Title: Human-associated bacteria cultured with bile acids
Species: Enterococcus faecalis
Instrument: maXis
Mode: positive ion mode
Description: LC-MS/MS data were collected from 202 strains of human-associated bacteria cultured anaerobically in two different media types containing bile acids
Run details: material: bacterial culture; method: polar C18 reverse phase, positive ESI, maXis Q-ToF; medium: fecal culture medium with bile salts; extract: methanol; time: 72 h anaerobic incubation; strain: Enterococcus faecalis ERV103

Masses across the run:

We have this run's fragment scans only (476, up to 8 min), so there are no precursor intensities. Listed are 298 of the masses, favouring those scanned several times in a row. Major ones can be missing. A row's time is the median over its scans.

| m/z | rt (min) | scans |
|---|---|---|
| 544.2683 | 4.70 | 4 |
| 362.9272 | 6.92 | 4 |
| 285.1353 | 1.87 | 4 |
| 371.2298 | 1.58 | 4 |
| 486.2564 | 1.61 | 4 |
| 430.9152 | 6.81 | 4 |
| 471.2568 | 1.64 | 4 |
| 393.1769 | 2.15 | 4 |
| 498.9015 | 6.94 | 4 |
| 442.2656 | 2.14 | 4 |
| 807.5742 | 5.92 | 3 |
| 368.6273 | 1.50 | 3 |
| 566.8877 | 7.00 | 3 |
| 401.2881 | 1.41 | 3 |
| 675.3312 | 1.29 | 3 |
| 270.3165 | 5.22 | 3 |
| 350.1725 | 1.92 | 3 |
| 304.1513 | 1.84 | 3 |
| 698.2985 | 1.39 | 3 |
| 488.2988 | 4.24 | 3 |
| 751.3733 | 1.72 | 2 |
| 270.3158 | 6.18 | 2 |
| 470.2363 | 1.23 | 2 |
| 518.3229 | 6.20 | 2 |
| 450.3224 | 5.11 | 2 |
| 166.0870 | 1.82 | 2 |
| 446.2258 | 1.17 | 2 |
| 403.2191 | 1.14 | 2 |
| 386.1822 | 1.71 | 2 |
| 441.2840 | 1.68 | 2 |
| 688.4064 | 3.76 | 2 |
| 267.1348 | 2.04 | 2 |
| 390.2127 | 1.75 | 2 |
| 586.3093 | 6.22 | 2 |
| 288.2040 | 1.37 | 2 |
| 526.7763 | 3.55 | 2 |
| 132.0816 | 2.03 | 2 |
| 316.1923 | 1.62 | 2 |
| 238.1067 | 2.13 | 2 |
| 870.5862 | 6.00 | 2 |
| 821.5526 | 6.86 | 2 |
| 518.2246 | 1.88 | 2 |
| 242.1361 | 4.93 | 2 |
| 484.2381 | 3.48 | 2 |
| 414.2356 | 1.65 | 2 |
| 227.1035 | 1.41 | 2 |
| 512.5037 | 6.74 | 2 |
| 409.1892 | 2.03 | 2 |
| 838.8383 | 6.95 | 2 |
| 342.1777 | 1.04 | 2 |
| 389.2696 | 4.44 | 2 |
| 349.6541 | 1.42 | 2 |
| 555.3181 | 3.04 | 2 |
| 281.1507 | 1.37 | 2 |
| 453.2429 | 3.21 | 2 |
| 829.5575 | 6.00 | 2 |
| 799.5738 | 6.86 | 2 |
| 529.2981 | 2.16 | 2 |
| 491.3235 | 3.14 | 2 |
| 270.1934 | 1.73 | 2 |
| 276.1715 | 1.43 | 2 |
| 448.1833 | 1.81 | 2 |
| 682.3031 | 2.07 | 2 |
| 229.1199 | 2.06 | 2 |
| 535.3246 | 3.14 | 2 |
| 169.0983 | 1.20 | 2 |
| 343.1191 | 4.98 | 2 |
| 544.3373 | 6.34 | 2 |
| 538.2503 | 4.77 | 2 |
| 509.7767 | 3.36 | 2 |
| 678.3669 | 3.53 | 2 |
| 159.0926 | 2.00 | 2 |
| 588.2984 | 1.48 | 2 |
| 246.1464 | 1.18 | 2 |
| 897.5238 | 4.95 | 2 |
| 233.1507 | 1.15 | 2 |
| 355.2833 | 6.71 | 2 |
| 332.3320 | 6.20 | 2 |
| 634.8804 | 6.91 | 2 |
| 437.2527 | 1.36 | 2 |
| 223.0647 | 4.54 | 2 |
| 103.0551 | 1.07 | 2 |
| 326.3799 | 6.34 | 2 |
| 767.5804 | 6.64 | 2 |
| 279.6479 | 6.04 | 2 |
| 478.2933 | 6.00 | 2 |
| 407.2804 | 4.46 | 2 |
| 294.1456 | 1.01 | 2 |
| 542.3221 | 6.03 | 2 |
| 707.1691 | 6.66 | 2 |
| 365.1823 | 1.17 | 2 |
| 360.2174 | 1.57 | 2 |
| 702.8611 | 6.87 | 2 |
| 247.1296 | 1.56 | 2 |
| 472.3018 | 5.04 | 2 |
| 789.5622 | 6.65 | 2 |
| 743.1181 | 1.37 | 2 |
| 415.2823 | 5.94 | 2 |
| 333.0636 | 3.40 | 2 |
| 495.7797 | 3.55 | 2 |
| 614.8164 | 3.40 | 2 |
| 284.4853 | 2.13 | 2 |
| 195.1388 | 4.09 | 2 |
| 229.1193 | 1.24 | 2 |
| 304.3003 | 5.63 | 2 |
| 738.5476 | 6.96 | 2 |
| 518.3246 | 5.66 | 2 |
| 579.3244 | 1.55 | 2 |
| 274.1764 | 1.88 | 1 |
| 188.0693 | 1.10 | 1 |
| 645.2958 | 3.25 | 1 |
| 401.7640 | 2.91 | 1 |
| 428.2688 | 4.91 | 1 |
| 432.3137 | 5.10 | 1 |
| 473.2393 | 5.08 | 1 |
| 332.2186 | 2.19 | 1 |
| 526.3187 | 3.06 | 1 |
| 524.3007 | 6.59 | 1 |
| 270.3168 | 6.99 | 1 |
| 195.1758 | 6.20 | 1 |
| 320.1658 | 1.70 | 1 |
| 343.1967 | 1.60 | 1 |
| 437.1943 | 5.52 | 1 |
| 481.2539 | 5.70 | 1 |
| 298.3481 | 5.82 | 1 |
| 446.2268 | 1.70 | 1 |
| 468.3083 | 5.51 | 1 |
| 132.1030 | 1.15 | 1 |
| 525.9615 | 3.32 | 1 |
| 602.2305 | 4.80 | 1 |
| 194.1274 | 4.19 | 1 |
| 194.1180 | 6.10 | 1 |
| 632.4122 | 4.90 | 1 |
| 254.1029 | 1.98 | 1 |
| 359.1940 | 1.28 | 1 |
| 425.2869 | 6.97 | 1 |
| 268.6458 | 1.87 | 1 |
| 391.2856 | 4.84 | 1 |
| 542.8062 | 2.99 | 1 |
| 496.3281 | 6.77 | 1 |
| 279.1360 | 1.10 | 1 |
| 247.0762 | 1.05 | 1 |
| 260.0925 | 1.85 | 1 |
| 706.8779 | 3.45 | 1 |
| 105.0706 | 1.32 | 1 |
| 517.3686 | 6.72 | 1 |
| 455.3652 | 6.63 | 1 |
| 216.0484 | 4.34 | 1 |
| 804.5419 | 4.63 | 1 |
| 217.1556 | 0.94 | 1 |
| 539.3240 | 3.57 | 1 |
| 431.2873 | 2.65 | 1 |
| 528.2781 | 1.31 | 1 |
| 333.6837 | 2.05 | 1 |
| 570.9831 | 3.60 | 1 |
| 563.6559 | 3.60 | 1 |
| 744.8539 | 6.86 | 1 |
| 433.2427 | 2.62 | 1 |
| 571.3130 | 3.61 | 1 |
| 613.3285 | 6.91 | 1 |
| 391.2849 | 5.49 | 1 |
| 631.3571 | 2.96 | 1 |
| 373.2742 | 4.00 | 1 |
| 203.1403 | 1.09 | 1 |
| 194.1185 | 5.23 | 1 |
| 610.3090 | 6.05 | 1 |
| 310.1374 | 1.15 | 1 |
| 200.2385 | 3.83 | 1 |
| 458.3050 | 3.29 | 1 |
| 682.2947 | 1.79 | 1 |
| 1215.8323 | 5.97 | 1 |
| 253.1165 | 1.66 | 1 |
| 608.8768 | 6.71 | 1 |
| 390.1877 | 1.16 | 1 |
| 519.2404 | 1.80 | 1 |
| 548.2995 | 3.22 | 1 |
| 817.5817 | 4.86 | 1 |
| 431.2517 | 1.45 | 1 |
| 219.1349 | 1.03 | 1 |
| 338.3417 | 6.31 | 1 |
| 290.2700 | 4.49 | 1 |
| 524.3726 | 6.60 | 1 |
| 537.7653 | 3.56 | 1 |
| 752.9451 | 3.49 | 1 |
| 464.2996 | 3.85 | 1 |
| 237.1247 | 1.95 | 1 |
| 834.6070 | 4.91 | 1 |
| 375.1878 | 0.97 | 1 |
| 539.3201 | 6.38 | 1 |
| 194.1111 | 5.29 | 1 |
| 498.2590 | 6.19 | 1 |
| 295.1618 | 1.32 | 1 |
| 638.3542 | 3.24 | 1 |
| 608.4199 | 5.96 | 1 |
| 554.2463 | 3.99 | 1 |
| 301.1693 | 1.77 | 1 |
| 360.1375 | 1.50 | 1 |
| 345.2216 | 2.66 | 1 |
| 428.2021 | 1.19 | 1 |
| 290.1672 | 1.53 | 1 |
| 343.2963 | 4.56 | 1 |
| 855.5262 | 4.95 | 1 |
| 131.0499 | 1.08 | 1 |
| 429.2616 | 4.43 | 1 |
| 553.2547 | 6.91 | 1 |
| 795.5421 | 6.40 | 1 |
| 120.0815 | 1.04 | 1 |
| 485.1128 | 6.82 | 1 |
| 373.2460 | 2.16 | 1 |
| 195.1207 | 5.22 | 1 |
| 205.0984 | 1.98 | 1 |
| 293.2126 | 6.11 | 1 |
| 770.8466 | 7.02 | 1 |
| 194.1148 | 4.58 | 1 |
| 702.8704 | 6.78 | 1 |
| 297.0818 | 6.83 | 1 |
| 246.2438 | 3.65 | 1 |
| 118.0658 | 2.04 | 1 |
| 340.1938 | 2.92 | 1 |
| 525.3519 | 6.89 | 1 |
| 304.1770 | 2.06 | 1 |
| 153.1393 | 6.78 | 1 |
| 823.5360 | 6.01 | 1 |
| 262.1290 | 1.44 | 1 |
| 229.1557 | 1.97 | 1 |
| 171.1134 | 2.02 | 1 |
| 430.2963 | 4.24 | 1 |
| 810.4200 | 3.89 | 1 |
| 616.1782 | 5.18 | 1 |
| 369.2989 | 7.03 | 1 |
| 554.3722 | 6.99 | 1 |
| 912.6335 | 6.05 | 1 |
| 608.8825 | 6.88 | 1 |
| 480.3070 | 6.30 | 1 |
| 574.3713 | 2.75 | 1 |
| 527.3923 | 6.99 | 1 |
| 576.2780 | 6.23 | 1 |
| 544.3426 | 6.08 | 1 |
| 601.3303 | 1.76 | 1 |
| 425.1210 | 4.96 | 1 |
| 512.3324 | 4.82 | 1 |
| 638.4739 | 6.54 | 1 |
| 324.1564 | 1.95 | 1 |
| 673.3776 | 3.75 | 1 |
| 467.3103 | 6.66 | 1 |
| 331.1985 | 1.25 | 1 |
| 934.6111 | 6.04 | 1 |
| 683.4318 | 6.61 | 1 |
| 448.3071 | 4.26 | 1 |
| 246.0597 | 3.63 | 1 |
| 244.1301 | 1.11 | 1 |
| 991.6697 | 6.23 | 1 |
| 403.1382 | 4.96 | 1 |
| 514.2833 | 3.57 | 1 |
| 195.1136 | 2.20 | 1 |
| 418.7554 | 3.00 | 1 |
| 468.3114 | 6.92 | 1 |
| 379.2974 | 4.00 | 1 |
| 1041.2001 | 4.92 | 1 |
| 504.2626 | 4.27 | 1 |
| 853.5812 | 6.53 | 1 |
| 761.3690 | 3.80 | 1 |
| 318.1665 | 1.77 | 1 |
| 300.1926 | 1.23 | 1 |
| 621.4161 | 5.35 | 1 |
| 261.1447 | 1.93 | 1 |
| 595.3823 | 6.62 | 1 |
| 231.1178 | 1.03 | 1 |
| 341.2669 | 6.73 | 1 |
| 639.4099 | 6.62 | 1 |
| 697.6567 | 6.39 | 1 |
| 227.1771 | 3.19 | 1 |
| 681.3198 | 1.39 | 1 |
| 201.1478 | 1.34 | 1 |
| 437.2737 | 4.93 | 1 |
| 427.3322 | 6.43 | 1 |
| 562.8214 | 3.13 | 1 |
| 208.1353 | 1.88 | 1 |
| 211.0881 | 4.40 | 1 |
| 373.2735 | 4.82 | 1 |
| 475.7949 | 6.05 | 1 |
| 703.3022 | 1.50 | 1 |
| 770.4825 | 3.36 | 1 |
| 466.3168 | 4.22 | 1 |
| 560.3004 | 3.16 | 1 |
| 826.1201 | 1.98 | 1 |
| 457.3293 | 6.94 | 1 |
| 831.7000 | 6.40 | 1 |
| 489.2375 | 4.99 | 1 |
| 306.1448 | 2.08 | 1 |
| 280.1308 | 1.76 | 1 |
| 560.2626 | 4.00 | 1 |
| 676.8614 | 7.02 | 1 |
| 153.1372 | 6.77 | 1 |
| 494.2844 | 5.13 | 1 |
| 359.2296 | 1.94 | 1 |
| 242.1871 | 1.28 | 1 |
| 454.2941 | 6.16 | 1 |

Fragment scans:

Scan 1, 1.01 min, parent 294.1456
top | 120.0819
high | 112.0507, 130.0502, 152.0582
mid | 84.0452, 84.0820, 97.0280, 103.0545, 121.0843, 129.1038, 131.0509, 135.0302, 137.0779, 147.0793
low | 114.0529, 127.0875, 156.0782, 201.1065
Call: [M+H]+ of C14H19N3O4; probably Phe-Gln, NC(=O)CCC(NC(=O)C(N)Cc1ccccc1)C(=O)O or a near isomer.
Chance of each structure for C14H19N3O4 [M+H]+: Phe-Gln, NC(=O)CCC(NC(=O)C(N)Cc1ccccc1)C(=O)O, p=0.45 | something else, p=0.55

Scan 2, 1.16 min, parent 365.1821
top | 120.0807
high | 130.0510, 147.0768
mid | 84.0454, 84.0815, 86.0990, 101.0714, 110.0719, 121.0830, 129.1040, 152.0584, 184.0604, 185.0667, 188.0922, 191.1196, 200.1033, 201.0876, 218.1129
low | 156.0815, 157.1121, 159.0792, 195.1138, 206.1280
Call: Assigned ions: 147.0768 C5H11N2O3+, 120.0807 C8H10N+. [M+H]+ of C17H24N4O5; probably Phe-Ala-Gln, CC(NC(=O)C(N)Cc1ccccc1)C(=O)NC(CCC(N)=O)C(=O)O or a near isomer.

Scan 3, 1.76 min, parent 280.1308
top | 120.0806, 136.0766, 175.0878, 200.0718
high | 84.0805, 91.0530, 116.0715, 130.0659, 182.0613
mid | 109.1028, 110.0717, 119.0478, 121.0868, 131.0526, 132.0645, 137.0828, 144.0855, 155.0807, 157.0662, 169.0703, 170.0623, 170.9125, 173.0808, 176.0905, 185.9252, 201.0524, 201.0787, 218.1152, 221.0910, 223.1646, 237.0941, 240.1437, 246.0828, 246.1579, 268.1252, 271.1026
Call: Peaks explained: 200.0718 C12H10NO2+, 175.0878 C10H11N2O+, 136.0766 C8H10NO+. Tentatively asparaginyl-phenylalanine, NC(=O)CC(N)C(=O)NC(Cc1ccccc1)C(=O)O or a related isomer (C13H17N3O4, [M+H]+).

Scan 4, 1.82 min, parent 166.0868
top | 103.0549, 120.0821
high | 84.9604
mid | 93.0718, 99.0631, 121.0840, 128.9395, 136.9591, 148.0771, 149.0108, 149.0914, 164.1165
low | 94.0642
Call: [M+H]+ of C9H11NO2, probably Phenylalanine, NC(Cc1ccccc1)C(=O)O. This scan alone may not settle the call.
Chance of each structure for C9H11NO2 [M+H]+: Phenylalanine, NC(Cc1ccccc1)C(=O)O, p=0.76 | something else, p=0.24

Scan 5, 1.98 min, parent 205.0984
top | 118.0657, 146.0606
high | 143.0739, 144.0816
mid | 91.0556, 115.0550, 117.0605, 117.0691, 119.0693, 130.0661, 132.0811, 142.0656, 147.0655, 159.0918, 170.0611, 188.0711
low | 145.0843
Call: Fragments: 188.0711 C11H10NO2+, 146.0606 C9H8NO+, 144.0816 C10H10N+, 142.0656 C10H8N+, 132.0811 C9H10N+, 118.0657 C8H8N+. Neutral formula C11H12N2O2 ([M+H]+); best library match Tryptophan, SMILES NC(Cc1c[nH]c2ccccc12)C(=O)O.

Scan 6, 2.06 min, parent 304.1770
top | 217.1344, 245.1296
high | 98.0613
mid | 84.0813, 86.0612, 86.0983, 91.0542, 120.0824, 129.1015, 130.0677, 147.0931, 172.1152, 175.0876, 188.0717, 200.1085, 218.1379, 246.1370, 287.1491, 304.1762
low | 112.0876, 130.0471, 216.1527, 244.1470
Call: Fragments: 245.1296 C14H17N2O2+, 217.1344 C13H17N2O+, 200.1085 C13H14NO+, 98.0613 C5H8NO+. [M+H]+ of C15H21N5O2; probably N=C(N)NCCCC1NC(=O)C(Cc2ccccc2)NC1=O or a near isomer. Likely class: Carboxylic acids and derivatives.

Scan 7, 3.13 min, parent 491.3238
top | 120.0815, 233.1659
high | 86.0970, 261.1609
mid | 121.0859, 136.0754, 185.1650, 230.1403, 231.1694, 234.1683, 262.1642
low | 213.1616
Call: Peaks explained: 261.1609 C15H21N2O2+, 233.1659 C14H21N2O+, 120.0815 C8H10N+. Tentatively CCC(C)C(NC(=O)C(NC(=O)C(CC(C)C)NC(=O)C(N)Cc1ccccc1)C(C)C)C(=O)O or a related isomer (C26H42N4O5, [M+H]+).
Chance of each structure for C26H42N4O5 [M+H]+: CCC(C)C(NC(=O)C(NC(=O)C(CC(C)C)NC(=O)C(N)Cc1ccccc1)C(C)C)C(=O)O, p=0.13 | something else, p=0.87

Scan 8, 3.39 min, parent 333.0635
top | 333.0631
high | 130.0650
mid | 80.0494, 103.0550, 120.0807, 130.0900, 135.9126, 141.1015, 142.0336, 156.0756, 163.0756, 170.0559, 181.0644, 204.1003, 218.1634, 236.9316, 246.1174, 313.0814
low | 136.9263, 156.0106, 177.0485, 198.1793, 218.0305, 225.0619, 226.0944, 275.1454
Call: [M+Na]+ of C12H14N4O4S; probably Sulfadimethoxine, COc1cc(NS(=O)(=O)c2ccc(N)cc2)nc(OC)n1 or a near isomer. Likely class: Benzene and substituted derivatives. Another ion of the same compound would help confirm this.

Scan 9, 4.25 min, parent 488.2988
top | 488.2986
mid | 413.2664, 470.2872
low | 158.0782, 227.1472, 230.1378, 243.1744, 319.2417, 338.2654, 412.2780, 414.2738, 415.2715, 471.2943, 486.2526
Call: Fragment formulas: 470.2872 C26H41NNaO5+, 413.2664 C24H38NaO4+, 230.1378 C9H21NNaO4+. [M+Na]+ of C26H43NO6; probably glycocholic acid, CC(CCC(=O)NCC(=O)O)C1CCC2C3C(O)CC4CC(O)CCC4(C)C3CC(O)C12C or a near isomer.
Chance of each structure for C26H43NO6 [M+Na]+: glycocholic acid, CC(CCC(=O)NCC(=O)O)C1CCC2C3C(O)CC4CC(O)CCC4(C)C3CC(O)C12C, p=0.38 | CC(CCC(=O)NCC(=O)O)C1CCC2C3CC(O)C4CC(O)CCC4(C)C3CC(O)C12C, p=0.11 | CC(CCC(=O)NCC(=O)O)C1CCC2C3(O)CCC4CC(O)CCC4(C)C3CC(O)C12C, p=0.05 | something else, p=0.46

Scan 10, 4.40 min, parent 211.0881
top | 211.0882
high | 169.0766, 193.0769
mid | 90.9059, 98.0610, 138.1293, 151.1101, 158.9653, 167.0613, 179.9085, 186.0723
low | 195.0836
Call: Peaks explained: 193.0769 C13H9N2+, 169.0766 C11H9N2+, 167.0613 C11H7N2+. Tentatively 1-acetyl beta carboline, CC(=O)c1nccc2c1[nH]c1ccccc12 (C13H10N2O, [M+H]+).
Chance of each structure for C13H10N2O [M+H]+: 1-acetyl beta carboline, CC(=O)c1nccc2c1[nH]c1ccccc12, p=0.55 | 1-(9H-pyrido[3,4-b]indol-3-yl)ethanone, CC(=O)c1cc2c(cn1)[nH]c1ccccc12, p=0.04 | something else, p=0.41

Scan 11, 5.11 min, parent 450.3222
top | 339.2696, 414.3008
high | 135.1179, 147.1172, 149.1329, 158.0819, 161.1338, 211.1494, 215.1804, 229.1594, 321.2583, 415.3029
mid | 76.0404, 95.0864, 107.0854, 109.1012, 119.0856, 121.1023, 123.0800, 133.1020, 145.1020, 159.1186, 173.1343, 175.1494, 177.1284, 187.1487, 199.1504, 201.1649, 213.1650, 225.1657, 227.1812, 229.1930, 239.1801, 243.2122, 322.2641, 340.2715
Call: Peaks explained: 414.3008 C26H40NO3+, 339.2696 C24H35O+. Glycoursodeoxycholic acid, CC(CCC(=O)NCC(=O)O)C1CCC2C3C(O)CC4CC(O)CCC4(C)C3CCC12C or a close isomer (C26H43NO5, [M+H]+).

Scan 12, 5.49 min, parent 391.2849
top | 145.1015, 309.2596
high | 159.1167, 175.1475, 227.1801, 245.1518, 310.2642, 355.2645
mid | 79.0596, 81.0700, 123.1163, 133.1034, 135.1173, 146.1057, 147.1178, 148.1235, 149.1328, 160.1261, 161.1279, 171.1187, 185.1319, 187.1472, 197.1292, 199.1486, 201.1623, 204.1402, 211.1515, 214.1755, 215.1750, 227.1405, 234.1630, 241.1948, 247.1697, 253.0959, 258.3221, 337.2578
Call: Assigned ions: 355.2645 C24H35O2+, 309.2596 C23H33+, 227.1801 C17H23+, 159.1167 C12H15+, 145.1015 C11H13+, 81.0700 C6H9+. Level 3: C24H38O4 | [M+H]+ | 12-Ketolithocholic acid or isomer | CC(CCC(=O)O)C1CCC2C3CCC4CC(O)CCC4(C)C3CC(=O)C12C

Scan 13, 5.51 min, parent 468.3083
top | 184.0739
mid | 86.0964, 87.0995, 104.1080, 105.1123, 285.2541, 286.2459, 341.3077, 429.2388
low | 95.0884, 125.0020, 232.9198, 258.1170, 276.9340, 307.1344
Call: Fragments: 184.0739 C5H15NO4P+, 104.1080 C5H14NO+. Level 3: LPC 14:0 | C22H46NO7P | [M+H]+.

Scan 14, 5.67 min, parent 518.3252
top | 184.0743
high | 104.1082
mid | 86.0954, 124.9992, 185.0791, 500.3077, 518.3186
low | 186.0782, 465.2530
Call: Fragment formulas: 184.0743 C5H15NO4P+, 104.1082 C5H14NO+. [M+H]+ of LPC 18:3, C26H48NO7P (rule-based lipid annotation).

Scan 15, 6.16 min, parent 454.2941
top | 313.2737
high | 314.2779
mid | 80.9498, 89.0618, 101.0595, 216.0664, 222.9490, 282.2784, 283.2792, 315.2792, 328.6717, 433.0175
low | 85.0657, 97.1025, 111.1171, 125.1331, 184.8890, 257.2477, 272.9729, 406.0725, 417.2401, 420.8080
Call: Fragments: 313.2737 C19H37O3+, 101.0595 C5H9O2+. [M+H]+ of LPE 16:0, C21H44NO7P (rule-based lipid annotation).

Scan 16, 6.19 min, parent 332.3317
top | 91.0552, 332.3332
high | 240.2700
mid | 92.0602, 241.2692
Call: [M]+ of C23H42N; probably Benzyl-dimethyl-tetradecylammonium, CCCCCCCCCCCCCC[N+](C)(C)Cc1ccccc1 or a near isomer. This scan alone may not settle the call.
Chance of each structure for C23H42N [M]+: Benzyl-dimethyl-tetradecylammonium, CCCCCCCCCCCCCC[N+](C)(C)Cc1ccccc1, p=0.35 | benzyl-dodecyl-methyl-propylazanium, CCCCCCCCCCCC[N+](C)(CCC)Cc1ccccc1, p=0.03 | something else, p=0.62

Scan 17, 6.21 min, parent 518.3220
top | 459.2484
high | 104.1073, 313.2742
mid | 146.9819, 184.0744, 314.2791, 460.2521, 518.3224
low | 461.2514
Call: The precursor loses C3H9N (trimethylamine) to 459.2484. Marker ions: 104.1073 choline. [M+Na]+ of C24H50NO7P. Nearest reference: LPC 16:0; the fit is partial.

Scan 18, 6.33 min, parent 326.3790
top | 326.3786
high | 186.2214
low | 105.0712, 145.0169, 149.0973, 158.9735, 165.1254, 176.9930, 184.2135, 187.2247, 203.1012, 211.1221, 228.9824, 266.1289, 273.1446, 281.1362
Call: [M]+ of C22H48N; probably Didecyl-dimethylammonium, CCCCCCCCCC[N+](C)(C)CCCCCCCCCC or a near isomer. Likely class: Organonitrogen compounds.
Chance of each structure for C22H48N [M]+: Didecyl-dimethylammonium, CCCCCCCCCC[N+](C)(C)CCCCCCCCCC, p=0.34 | something else, p=0.66

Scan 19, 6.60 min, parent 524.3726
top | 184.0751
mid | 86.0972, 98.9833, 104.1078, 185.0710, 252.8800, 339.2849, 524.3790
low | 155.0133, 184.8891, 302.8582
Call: Peaks explained: 184.0751 C5H15NO4P+, 104.1078 C5H14NO+, 86.0972 C5H12N+. [M+H]+ of LPC 18:0, C26H54NO7P (rule-based lipid annotation).

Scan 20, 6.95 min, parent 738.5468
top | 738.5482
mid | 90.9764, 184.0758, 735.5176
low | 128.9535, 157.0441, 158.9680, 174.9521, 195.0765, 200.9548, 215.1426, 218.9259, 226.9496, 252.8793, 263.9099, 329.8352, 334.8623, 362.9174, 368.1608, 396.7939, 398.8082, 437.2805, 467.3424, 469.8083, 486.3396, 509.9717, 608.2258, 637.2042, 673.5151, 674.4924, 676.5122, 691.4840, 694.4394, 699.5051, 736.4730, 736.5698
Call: Fragments: 676.5122 C40H71NO5P+, 674.4924 C40H69NO5P+, 486.3396 C26H49NO5P+. Level 3: PC O-34:5 | C42H76NO7P | [M+H]+.

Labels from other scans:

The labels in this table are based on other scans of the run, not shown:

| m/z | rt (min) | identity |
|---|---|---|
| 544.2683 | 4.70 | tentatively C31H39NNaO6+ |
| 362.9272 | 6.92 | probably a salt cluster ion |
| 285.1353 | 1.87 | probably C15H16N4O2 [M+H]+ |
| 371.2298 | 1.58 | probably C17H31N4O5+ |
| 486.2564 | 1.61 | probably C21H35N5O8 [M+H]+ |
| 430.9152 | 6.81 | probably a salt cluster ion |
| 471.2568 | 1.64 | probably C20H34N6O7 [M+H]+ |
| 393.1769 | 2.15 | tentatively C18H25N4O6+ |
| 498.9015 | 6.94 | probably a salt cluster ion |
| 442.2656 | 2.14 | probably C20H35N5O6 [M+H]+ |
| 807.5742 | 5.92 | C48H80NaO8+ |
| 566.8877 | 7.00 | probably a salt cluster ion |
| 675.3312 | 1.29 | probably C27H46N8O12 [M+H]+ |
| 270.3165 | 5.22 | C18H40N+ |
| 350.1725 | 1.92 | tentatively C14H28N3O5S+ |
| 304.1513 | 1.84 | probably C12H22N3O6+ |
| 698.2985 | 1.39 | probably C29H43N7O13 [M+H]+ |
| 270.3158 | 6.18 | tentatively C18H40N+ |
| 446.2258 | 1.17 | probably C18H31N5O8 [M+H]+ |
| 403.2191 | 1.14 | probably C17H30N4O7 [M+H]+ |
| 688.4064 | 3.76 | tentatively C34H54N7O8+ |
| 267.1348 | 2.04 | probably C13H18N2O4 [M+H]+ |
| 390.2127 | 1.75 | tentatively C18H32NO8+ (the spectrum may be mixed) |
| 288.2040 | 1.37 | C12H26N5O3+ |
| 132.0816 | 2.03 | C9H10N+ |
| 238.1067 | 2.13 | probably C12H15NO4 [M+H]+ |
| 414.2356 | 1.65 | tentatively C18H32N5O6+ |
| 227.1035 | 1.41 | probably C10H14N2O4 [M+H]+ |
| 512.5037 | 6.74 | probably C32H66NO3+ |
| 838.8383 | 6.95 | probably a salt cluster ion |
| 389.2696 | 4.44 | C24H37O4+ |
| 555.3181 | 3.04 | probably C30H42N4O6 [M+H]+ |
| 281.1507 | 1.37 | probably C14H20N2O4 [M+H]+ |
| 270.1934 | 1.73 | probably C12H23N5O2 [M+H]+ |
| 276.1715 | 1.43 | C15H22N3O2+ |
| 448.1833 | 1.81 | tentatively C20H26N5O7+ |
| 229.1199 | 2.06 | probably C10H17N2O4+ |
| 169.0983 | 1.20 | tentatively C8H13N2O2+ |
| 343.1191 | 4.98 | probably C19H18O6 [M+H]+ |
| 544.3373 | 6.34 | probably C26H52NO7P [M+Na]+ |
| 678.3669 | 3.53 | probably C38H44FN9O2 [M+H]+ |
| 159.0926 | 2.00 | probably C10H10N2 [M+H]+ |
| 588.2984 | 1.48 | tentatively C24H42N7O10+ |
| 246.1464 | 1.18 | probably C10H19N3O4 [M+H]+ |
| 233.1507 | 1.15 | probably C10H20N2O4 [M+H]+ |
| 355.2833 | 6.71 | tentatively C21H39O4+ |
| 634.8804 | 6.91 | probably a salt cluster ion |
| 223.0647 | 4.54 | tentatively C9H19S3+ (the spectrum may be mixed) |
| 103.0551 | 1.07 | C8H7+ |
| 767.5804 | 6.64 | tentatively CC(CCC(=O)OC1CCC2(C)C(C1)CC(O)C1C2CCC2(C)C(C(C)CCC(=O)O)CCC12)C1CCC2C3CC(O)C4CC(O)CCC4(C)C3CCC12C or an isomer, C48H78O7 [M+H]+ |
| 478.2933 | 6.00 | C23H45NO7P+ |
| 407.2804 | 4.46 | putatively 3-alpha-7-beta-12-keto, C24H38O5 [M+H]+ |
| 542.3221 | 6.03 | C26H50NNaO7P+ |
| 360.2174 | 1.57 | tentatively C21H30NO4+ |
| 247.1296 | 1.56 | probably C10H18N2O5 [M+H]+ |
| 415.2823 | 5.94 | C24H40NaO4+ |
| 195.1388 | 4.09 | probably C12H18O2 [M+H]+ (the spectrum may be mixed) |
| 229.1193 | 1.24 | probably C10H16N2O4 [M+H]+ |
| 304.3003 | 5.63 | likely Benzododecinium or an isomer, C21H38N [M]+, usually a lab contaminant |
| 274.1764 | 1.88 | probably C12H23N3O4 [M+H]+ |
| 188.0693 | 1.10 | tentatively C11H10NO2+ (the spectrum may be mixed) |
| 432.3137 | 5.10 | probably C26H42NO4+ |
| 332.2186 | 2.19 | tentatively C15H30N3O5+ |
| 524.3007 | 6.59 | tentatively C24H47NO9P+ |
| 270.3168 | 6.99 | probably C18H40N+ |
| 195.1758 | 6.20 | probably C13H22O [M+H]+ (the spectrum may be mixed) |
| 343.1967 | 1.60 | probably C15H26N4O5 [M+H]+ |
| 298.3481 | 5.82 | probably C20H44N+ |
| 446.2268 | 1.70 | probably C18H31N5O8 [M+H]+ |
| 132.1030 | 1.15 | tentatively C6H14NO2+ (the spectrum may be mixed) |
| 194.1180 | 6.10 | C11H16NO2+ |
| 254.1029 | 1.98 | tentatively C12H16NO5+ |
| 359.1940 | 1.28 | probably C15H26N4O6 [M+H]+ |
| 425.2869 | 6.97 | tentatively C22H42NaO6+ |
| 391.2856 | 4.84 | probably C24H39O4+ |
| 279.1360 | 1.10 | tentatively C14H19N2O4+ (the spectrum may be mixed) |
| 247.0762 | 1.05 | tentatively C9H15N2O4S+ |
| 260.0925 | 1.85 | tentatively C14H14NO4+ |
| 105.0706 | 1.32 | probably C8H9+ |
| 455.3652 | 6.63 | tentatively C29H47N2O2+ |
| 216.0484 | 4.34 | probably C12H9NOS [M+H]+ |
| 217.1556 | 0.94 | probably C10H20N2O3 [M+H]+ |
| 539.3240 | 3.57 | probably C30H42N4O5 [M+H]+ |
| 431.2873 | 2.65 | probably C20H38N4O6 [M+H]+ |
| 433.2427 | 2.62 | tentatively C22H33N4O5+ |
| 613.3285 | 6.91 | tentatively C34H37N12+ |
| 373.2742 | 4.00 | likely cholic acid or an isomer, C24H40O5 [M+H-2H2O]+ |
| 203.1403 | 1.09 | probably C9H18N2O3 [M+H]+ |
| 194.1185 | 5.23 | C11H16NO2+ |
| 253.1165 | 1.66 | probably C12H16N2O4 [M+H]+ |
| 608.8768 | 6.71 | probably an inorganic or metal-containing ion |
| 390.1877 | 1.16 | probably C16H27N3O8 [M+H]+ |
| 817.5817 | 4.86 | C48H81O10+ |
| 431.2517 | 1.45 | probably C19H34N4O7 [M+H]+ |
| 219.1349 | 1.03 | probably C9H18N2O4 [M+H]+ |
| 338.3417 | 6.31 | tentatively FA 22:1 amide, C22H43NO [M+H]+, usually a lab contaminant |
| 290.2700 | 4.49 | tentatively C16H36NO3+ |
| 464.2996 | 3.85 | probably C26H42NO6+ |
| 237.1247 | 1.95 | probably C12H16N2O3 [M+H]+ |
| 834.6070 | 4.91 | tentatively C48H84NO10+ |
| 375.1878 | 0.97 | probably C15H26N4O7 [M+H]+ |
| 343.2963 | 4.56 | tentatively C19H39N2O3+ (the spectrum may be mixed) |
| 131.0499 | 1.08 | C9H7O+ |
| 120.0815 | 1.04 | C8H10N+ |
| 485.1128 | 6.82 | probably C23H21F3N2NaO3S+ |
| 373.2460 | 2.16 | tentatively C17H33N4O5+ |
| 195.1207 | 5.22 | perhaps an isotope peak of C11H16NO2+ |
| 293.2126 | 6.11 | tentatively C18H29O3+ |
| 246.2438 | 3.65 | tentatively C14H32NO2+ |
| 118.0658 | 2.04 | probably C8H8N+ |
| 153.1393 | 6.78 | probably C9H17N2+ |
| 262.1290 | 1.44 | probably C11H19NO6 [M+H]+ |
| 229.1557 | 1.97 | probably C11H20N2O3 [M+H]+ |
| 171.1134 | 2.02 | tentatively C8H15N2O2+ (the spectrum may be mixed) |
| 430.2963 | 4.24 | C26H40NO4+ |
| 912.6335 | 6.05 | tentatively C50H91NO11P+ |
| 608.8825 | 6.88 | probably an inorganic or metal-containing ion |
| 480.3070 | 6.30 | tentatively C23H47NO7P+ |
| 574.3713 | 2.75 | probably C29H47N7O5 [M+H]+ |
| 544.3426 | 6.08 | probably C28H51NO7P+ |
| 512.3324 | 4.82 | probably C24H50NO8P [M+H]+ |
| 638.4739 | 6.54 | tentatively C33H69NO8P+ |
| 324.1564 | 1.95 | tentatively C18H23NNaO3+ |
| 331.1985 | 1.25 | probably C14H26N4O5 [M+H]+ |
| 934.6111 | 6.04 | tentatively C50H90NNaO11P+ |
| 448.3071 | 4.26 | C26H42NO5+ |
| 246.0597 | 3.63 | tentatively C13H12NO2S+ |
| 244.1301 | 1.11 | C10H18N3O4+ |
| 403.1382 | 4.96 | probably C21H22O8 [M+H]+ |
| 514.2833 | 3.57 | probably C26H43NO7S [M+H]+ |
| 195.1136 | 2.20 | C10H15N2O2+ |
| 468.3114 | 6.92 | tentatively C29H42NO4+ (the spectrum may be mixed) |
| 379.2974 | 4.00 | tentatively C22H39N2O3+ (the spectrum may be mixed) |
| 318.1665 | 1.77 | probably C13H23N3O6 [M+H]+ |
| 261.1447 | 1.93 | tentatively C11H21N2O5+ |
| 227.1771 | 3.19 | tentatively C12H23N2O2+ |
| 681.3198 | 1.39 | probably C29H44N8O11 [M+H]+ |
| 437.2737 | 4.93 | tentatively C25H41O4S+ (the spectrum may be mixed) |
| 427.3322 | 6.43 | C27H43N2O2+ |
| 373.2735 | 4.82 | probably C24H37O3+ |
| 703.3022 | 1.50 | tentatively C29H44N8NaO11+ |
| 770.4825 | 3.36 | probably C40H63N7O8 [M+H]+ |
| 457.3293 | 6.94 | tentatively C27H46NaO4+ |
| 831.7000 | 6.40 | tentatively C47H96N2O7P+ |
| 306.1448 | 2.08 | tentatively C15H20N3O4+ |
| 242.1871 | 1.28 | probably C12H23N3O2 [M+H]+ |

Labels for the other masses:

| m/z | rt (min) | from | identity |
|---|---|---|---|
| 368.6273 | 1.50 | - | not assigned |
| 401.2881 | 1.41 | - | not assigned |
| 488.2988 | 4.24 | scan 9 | likely glycocholic acid or an isomer, C26H43NO6 [M+Na]+ |
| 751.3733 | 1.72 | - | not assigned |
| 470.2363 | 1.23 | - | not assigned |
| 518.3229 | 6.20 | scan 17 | tentatively LPC 16:0 or an isomer, C24H50NO7P [M+Na]+ |
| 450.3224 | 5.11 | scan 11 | Glycoursodeoxycholic acid or an isomer, C26H43NO5 [M+H]+ |
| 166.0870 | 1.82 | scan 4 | likely Phenylalanine, C9H11NO2 [M+H]+ |
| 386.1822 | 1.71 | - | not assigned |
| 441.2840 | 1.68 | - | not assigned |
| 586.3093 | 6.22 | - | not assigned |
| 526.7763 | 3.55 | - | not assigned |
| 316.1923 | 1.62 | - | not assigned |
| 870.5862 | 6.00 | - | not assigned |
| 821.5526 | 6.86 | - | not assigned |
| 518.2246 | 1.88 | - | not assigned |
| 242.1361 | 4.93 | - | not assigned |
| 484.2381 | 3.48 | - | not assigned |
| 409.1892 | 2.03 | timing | probably [2M+H]+ of the molecule that gives 205.0984 (putatively Tryptophan) |
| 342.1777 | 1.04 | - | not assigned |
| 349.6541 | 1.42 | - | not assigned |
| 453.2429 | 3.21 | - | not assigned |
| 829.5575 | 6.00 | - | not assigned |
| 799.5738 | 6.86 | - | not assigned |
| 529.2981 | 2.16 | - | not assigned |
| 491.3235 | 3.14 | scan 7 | tentatively CCC(C)C(NC(=O)C(NC(=O)C(CC(C)C)NC(=O)C(N)Cc1ccccc1)C(C)C)C(=O)O or an isomer, C26H42N4O5 [M+H]+ |
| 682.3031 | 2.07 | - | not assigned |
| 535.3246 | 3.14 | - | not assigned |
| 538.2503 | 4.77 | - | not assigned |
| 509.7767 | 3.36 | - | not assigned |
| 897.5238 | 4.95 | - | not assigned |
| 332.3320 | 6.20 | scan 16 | likely Benzyl-dimethyl-tetradecylammonium or an isomer, C23H42N [M]+, usually a lab contaminant |
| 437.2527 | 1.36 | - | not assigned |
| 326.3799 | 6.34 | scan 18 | likely Didecyl-dimethylammonium or an isomer, C22H48N [M]+, usually a lab contaminant |
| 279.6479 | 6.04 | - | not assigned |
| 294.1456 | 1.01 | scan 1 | likely Phe-Gln or an isomer, C14H19N3O4 [M+H]+ |
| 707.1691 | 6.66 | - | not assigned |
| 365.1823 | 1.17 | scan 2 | likely Phe-Ala-Gln or an isomer, C17H24N4O5 [M+H]+ |
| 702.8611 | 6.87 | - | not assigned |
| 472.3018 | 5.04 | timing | probably [M+Na]+ of the molecule that gives 450.3224 (Glycoursodeoxycholic acid or an isomer) |
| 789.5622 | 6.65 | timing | probably [M+Na]+ of the molecule that gives 767.5804 (C48H78O7) |
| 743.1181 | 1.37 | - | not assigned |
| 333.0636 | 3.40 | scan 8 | likely Sulfadimethoxine or an isomer, C12H14N4O4S [M+Na]+, often an added standard |
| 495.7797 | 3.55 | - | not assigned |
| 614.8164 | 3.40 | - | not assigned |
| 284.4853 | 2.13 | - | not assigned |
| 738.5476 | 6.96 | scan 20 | PC O-34:5, C42H76NO7P [M+H]+ |
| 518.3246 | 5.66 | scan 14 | LPC 18:3, C26H48NO7P [M+H]+ |
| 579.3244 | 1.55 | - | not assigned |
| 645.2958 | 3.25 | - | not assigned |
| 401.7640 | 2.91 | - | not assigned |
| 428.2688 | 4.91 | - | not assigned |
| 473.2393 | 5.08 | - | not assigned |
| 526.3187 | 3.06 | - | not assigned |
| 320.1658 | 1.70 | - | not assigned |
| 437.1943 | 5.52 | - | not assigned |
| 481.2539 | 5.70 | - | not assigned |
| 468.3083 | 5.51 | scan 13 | LPC 14:0, C22H46NO7P [M+H]+ |
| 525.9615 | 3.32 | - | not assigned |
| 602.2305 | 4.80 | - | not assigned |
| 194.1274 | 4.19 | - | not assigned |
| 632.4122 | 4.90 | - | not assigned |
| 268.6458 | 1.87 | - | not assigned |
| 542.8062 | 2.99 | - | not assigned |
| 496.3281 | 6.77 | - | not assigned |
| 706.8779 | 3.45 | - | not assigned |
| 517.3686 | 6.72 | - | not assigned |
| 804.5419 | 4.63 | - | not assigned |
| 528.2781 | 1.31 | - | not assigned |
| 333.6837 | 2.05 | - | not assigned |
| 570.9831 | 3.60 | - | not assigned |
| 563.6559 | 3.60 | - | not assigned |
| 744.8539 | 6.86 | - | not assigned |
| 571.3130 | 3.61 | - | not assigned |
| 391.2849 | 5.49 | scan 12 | tentatively 12-Ketolithocholic acid or an isomer, C24H38O4 [M+H]+ |
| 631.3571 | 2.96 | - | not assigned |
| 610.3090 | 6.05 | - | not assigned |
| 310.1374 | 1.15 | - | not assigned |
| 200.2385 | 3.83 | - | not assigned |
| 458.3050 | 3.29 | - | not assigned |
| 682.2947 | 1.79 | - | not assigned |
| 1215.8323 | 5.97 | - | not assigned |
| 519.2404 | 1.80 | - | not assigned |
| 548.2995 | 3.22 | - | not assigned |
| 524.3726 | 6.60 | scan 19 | LPC 18:0, C26H54NO7P [M+H]+ |
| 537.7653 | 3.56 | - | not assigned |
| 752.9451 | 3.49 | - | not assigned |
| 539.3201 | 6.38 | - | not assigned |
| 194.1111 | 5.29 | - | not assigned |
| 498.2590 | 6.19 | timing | probably [M+2Na-H]+ of the molecule that gives 454.2941 (LPE 16:0) |
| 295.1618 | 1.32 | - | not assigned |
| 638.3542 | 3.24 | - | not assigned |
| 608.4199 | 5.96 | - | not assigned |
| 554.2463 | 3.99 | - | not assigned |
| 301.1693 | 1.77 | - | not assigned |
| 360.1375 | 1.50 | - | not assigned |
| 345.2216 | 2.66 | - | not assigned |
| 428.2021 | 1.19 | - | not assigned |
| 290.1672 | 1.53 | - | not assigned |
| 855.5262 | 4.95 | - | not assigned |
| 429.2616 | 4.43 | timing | probably [M+Na]+ of the molecule that gives 407.2804 (putatively 3-alpha-7-beta-12-keto) |
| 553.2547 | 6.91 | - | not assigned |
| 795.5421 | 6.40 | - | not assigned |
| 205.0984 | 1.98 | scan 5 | putatively Tryptophan, C11H12N2O2 [M+H]+ |
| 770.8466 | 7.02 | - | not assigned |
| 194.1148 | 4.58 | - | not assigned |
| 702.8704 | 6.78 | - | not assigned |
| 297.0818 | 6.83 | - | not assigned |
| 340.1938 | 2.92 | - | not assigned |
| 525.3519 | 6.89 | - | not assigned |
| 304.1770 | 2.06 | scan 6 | likely N=C(N)NCCCC1NC(=O)C(Cc2ccccc2)NC1=O or an isomer, C15H21N5O2 [M+H]+ |
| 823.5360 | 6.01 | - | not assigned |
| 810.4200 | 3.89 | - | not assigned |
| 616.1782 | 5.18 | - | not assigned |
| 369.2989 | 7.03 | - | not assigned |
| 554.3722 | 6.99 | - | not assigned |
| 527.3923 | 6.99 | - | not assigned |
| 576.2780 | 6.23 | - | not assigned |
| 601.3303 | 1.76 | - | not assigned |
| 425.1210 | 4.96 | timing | probably [M+Na]+ of the molecule that gives 403.1382 (C21H22O8) |
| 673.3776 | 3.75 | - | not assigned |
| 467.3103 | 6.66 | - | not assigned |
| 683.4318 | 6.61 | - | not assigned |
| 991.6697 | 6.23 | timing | probably [2M+H]+ of the molecule that gives 518.3229 (tentatively LPC 16:0 or an isomer) |
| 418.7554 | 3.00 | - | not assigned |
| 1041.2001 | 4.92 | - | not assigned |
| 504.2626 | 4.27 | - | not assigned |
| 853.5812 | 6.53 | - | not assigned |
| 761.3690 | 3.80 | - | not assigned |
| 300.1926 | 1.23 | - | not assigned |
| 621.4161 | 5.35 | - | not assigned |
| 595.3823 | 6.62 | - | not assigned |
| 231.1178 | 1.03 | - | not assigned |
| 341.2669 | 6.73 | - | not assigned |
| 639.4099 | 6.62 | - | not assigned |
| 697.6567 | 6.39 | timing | probably [2M+Na]+ of the molecule that gives 338.3417 (tentatively FA 22:1 amide), usually a lab contaminant |
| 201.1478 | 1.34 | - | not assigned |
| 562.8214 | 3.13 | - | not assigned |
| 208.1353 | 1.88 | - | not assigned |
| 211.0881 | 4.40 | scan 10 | tentatively 1-acetyl beta carboline, C13H10N2O [M+H]+ |
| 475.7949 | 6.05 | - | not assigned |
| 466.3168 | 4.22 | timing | probably [M+H]+ of the molecule that gives 488.2988 (likely glycocholic acid or an isomer) |
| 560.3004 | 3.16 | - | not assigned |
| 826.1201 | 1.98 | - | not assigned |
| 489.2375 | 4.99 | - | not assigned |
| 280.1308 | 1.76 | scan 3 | tentatively asparaginyl-phenylalanine or an isomer, C13H17N3O4 [M+H]+ |
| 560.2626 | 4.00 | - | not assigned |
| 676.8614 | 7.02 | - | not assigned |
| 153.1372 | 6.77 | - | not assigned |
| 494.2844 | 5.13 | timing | probably [M+2Na-H]+ of the molecule that gives 450.3224 (Glycoursodeoxycholic acid or an isomer) |
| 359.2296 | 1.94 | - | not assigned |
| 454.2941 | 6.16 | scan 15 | LPE 16:0, C21H44NO7P [M+H]+ |

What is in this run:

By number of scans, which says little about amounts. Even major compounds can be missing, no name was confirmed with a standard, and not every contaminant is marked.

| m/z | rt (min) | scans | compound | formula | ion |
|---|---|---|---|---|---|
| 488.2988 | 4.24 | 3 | likely glycocholic acid or an isomer | C26H43NO6 | [M+Na]+ |
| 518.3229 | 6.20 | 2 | tentatively LPC 16:0 or an isomer | C24H50NO7P | [M+Na]+ |
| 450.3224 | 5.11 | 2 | Glycoursodeoxycholic acid or an isomer | C26H43NO5 | [M+H]+ |
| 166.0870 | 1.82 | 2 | likely Phenylalanine | C9H11NO2 | [M+H]+ |
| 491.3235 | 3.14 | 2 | tentatively CCC(C)C(NC(=O)C(NC(=O)C(CC(C)C)NC(=O)C(N)Cc1ccccc1)C(C)C)C(=O)O or an isomer | C26H42N4O5 | [M+H]+ |
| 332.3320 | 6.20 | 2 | likely Benzyl-dimethyl-tetradecylammonium or an isomer, usually a lab contaminant | C23H42N | [M]+ |
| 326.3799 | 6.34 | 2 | likely Didecyl-dimethylammonium or an isomer, usually a lab contaminant | C22H48N | [M]+ |
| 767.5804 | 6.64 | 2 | tentatively CC(CCC(=O)OC1CCC2(C)C(C1)CC(O)C1C2CCC2(C)C(C(C)CCC(=O)O)CCC12)C1CCC2C3CC(O)C4CC(O)CCC4(C)C3CCC12C or an isomer | C48H78O7 | [M+H]+ |
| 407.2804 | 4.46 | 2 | putatively 3-alpha-7-beta-12-keto | C24H38O5 | [M+H]+ |
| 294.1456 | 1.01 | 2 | likely Phe-Gln or an isomer | C14H19N3O4 | [M+H]+ |
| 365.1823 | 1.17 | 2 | likely Phe-Ala-Gln or an isomer | C17H24N4O5 | [M+H]+ |
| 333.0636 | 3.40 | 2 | likely Sulfadimethoxine or an isomer, often an added standard | C12H14N4O4S | [M+Na]+ |
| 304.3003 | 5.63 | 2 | likely Benzododecinium or an isomer, usually a lab contaminant | C21H38N | [M]+ |
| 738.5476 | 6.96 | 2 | PC O-34:5 | C42H76NO7P | [M+H]+ |
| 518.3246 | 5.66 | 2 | LPC 18:3 | C26H48NO7P | [M+H]+ |
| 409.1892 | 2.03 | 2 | putatively Tryptophan | C11H12N2O2 | probably [2M+H]+ |
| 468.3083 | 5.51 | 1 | LPC 14:0 | C22H46NO7P | [M+H]+ |
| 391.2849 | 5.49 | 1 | tentatively 12-Ketolithocholic acid or an isomer | C24H38O4 | [M+H]+ |
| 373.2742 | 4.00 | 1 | likely cholic acid or an isomer | C24H40O5 | [M+H-2H2O]+ |
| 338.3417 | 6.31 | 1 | tentatively FA 22:1 amide, usually a lab contaminant | C22H43NO | [M+H]+ |
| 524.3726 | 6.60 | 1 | LPC 18:0 | C26H54NO7P | [M+H]+ |
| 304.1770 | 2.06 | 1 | likely N=C(N)NCCCC1NC(=O)C(Cc2ccccc2)NC1=O or an isomer | C15H21N5O2 | [M+H]+ |
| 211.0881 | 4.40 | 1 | tentatively 1-acetyl beta carboline | C13H10N2O | [M+H]+ |
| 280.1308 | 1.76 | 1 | tentatively asparaginyl-phenylalanine or an isomer | C13H17N3O4 | [M+H]+ |
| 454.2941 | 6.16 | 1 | LPE 16:0 | C21H44NO7P | [M+H]+ |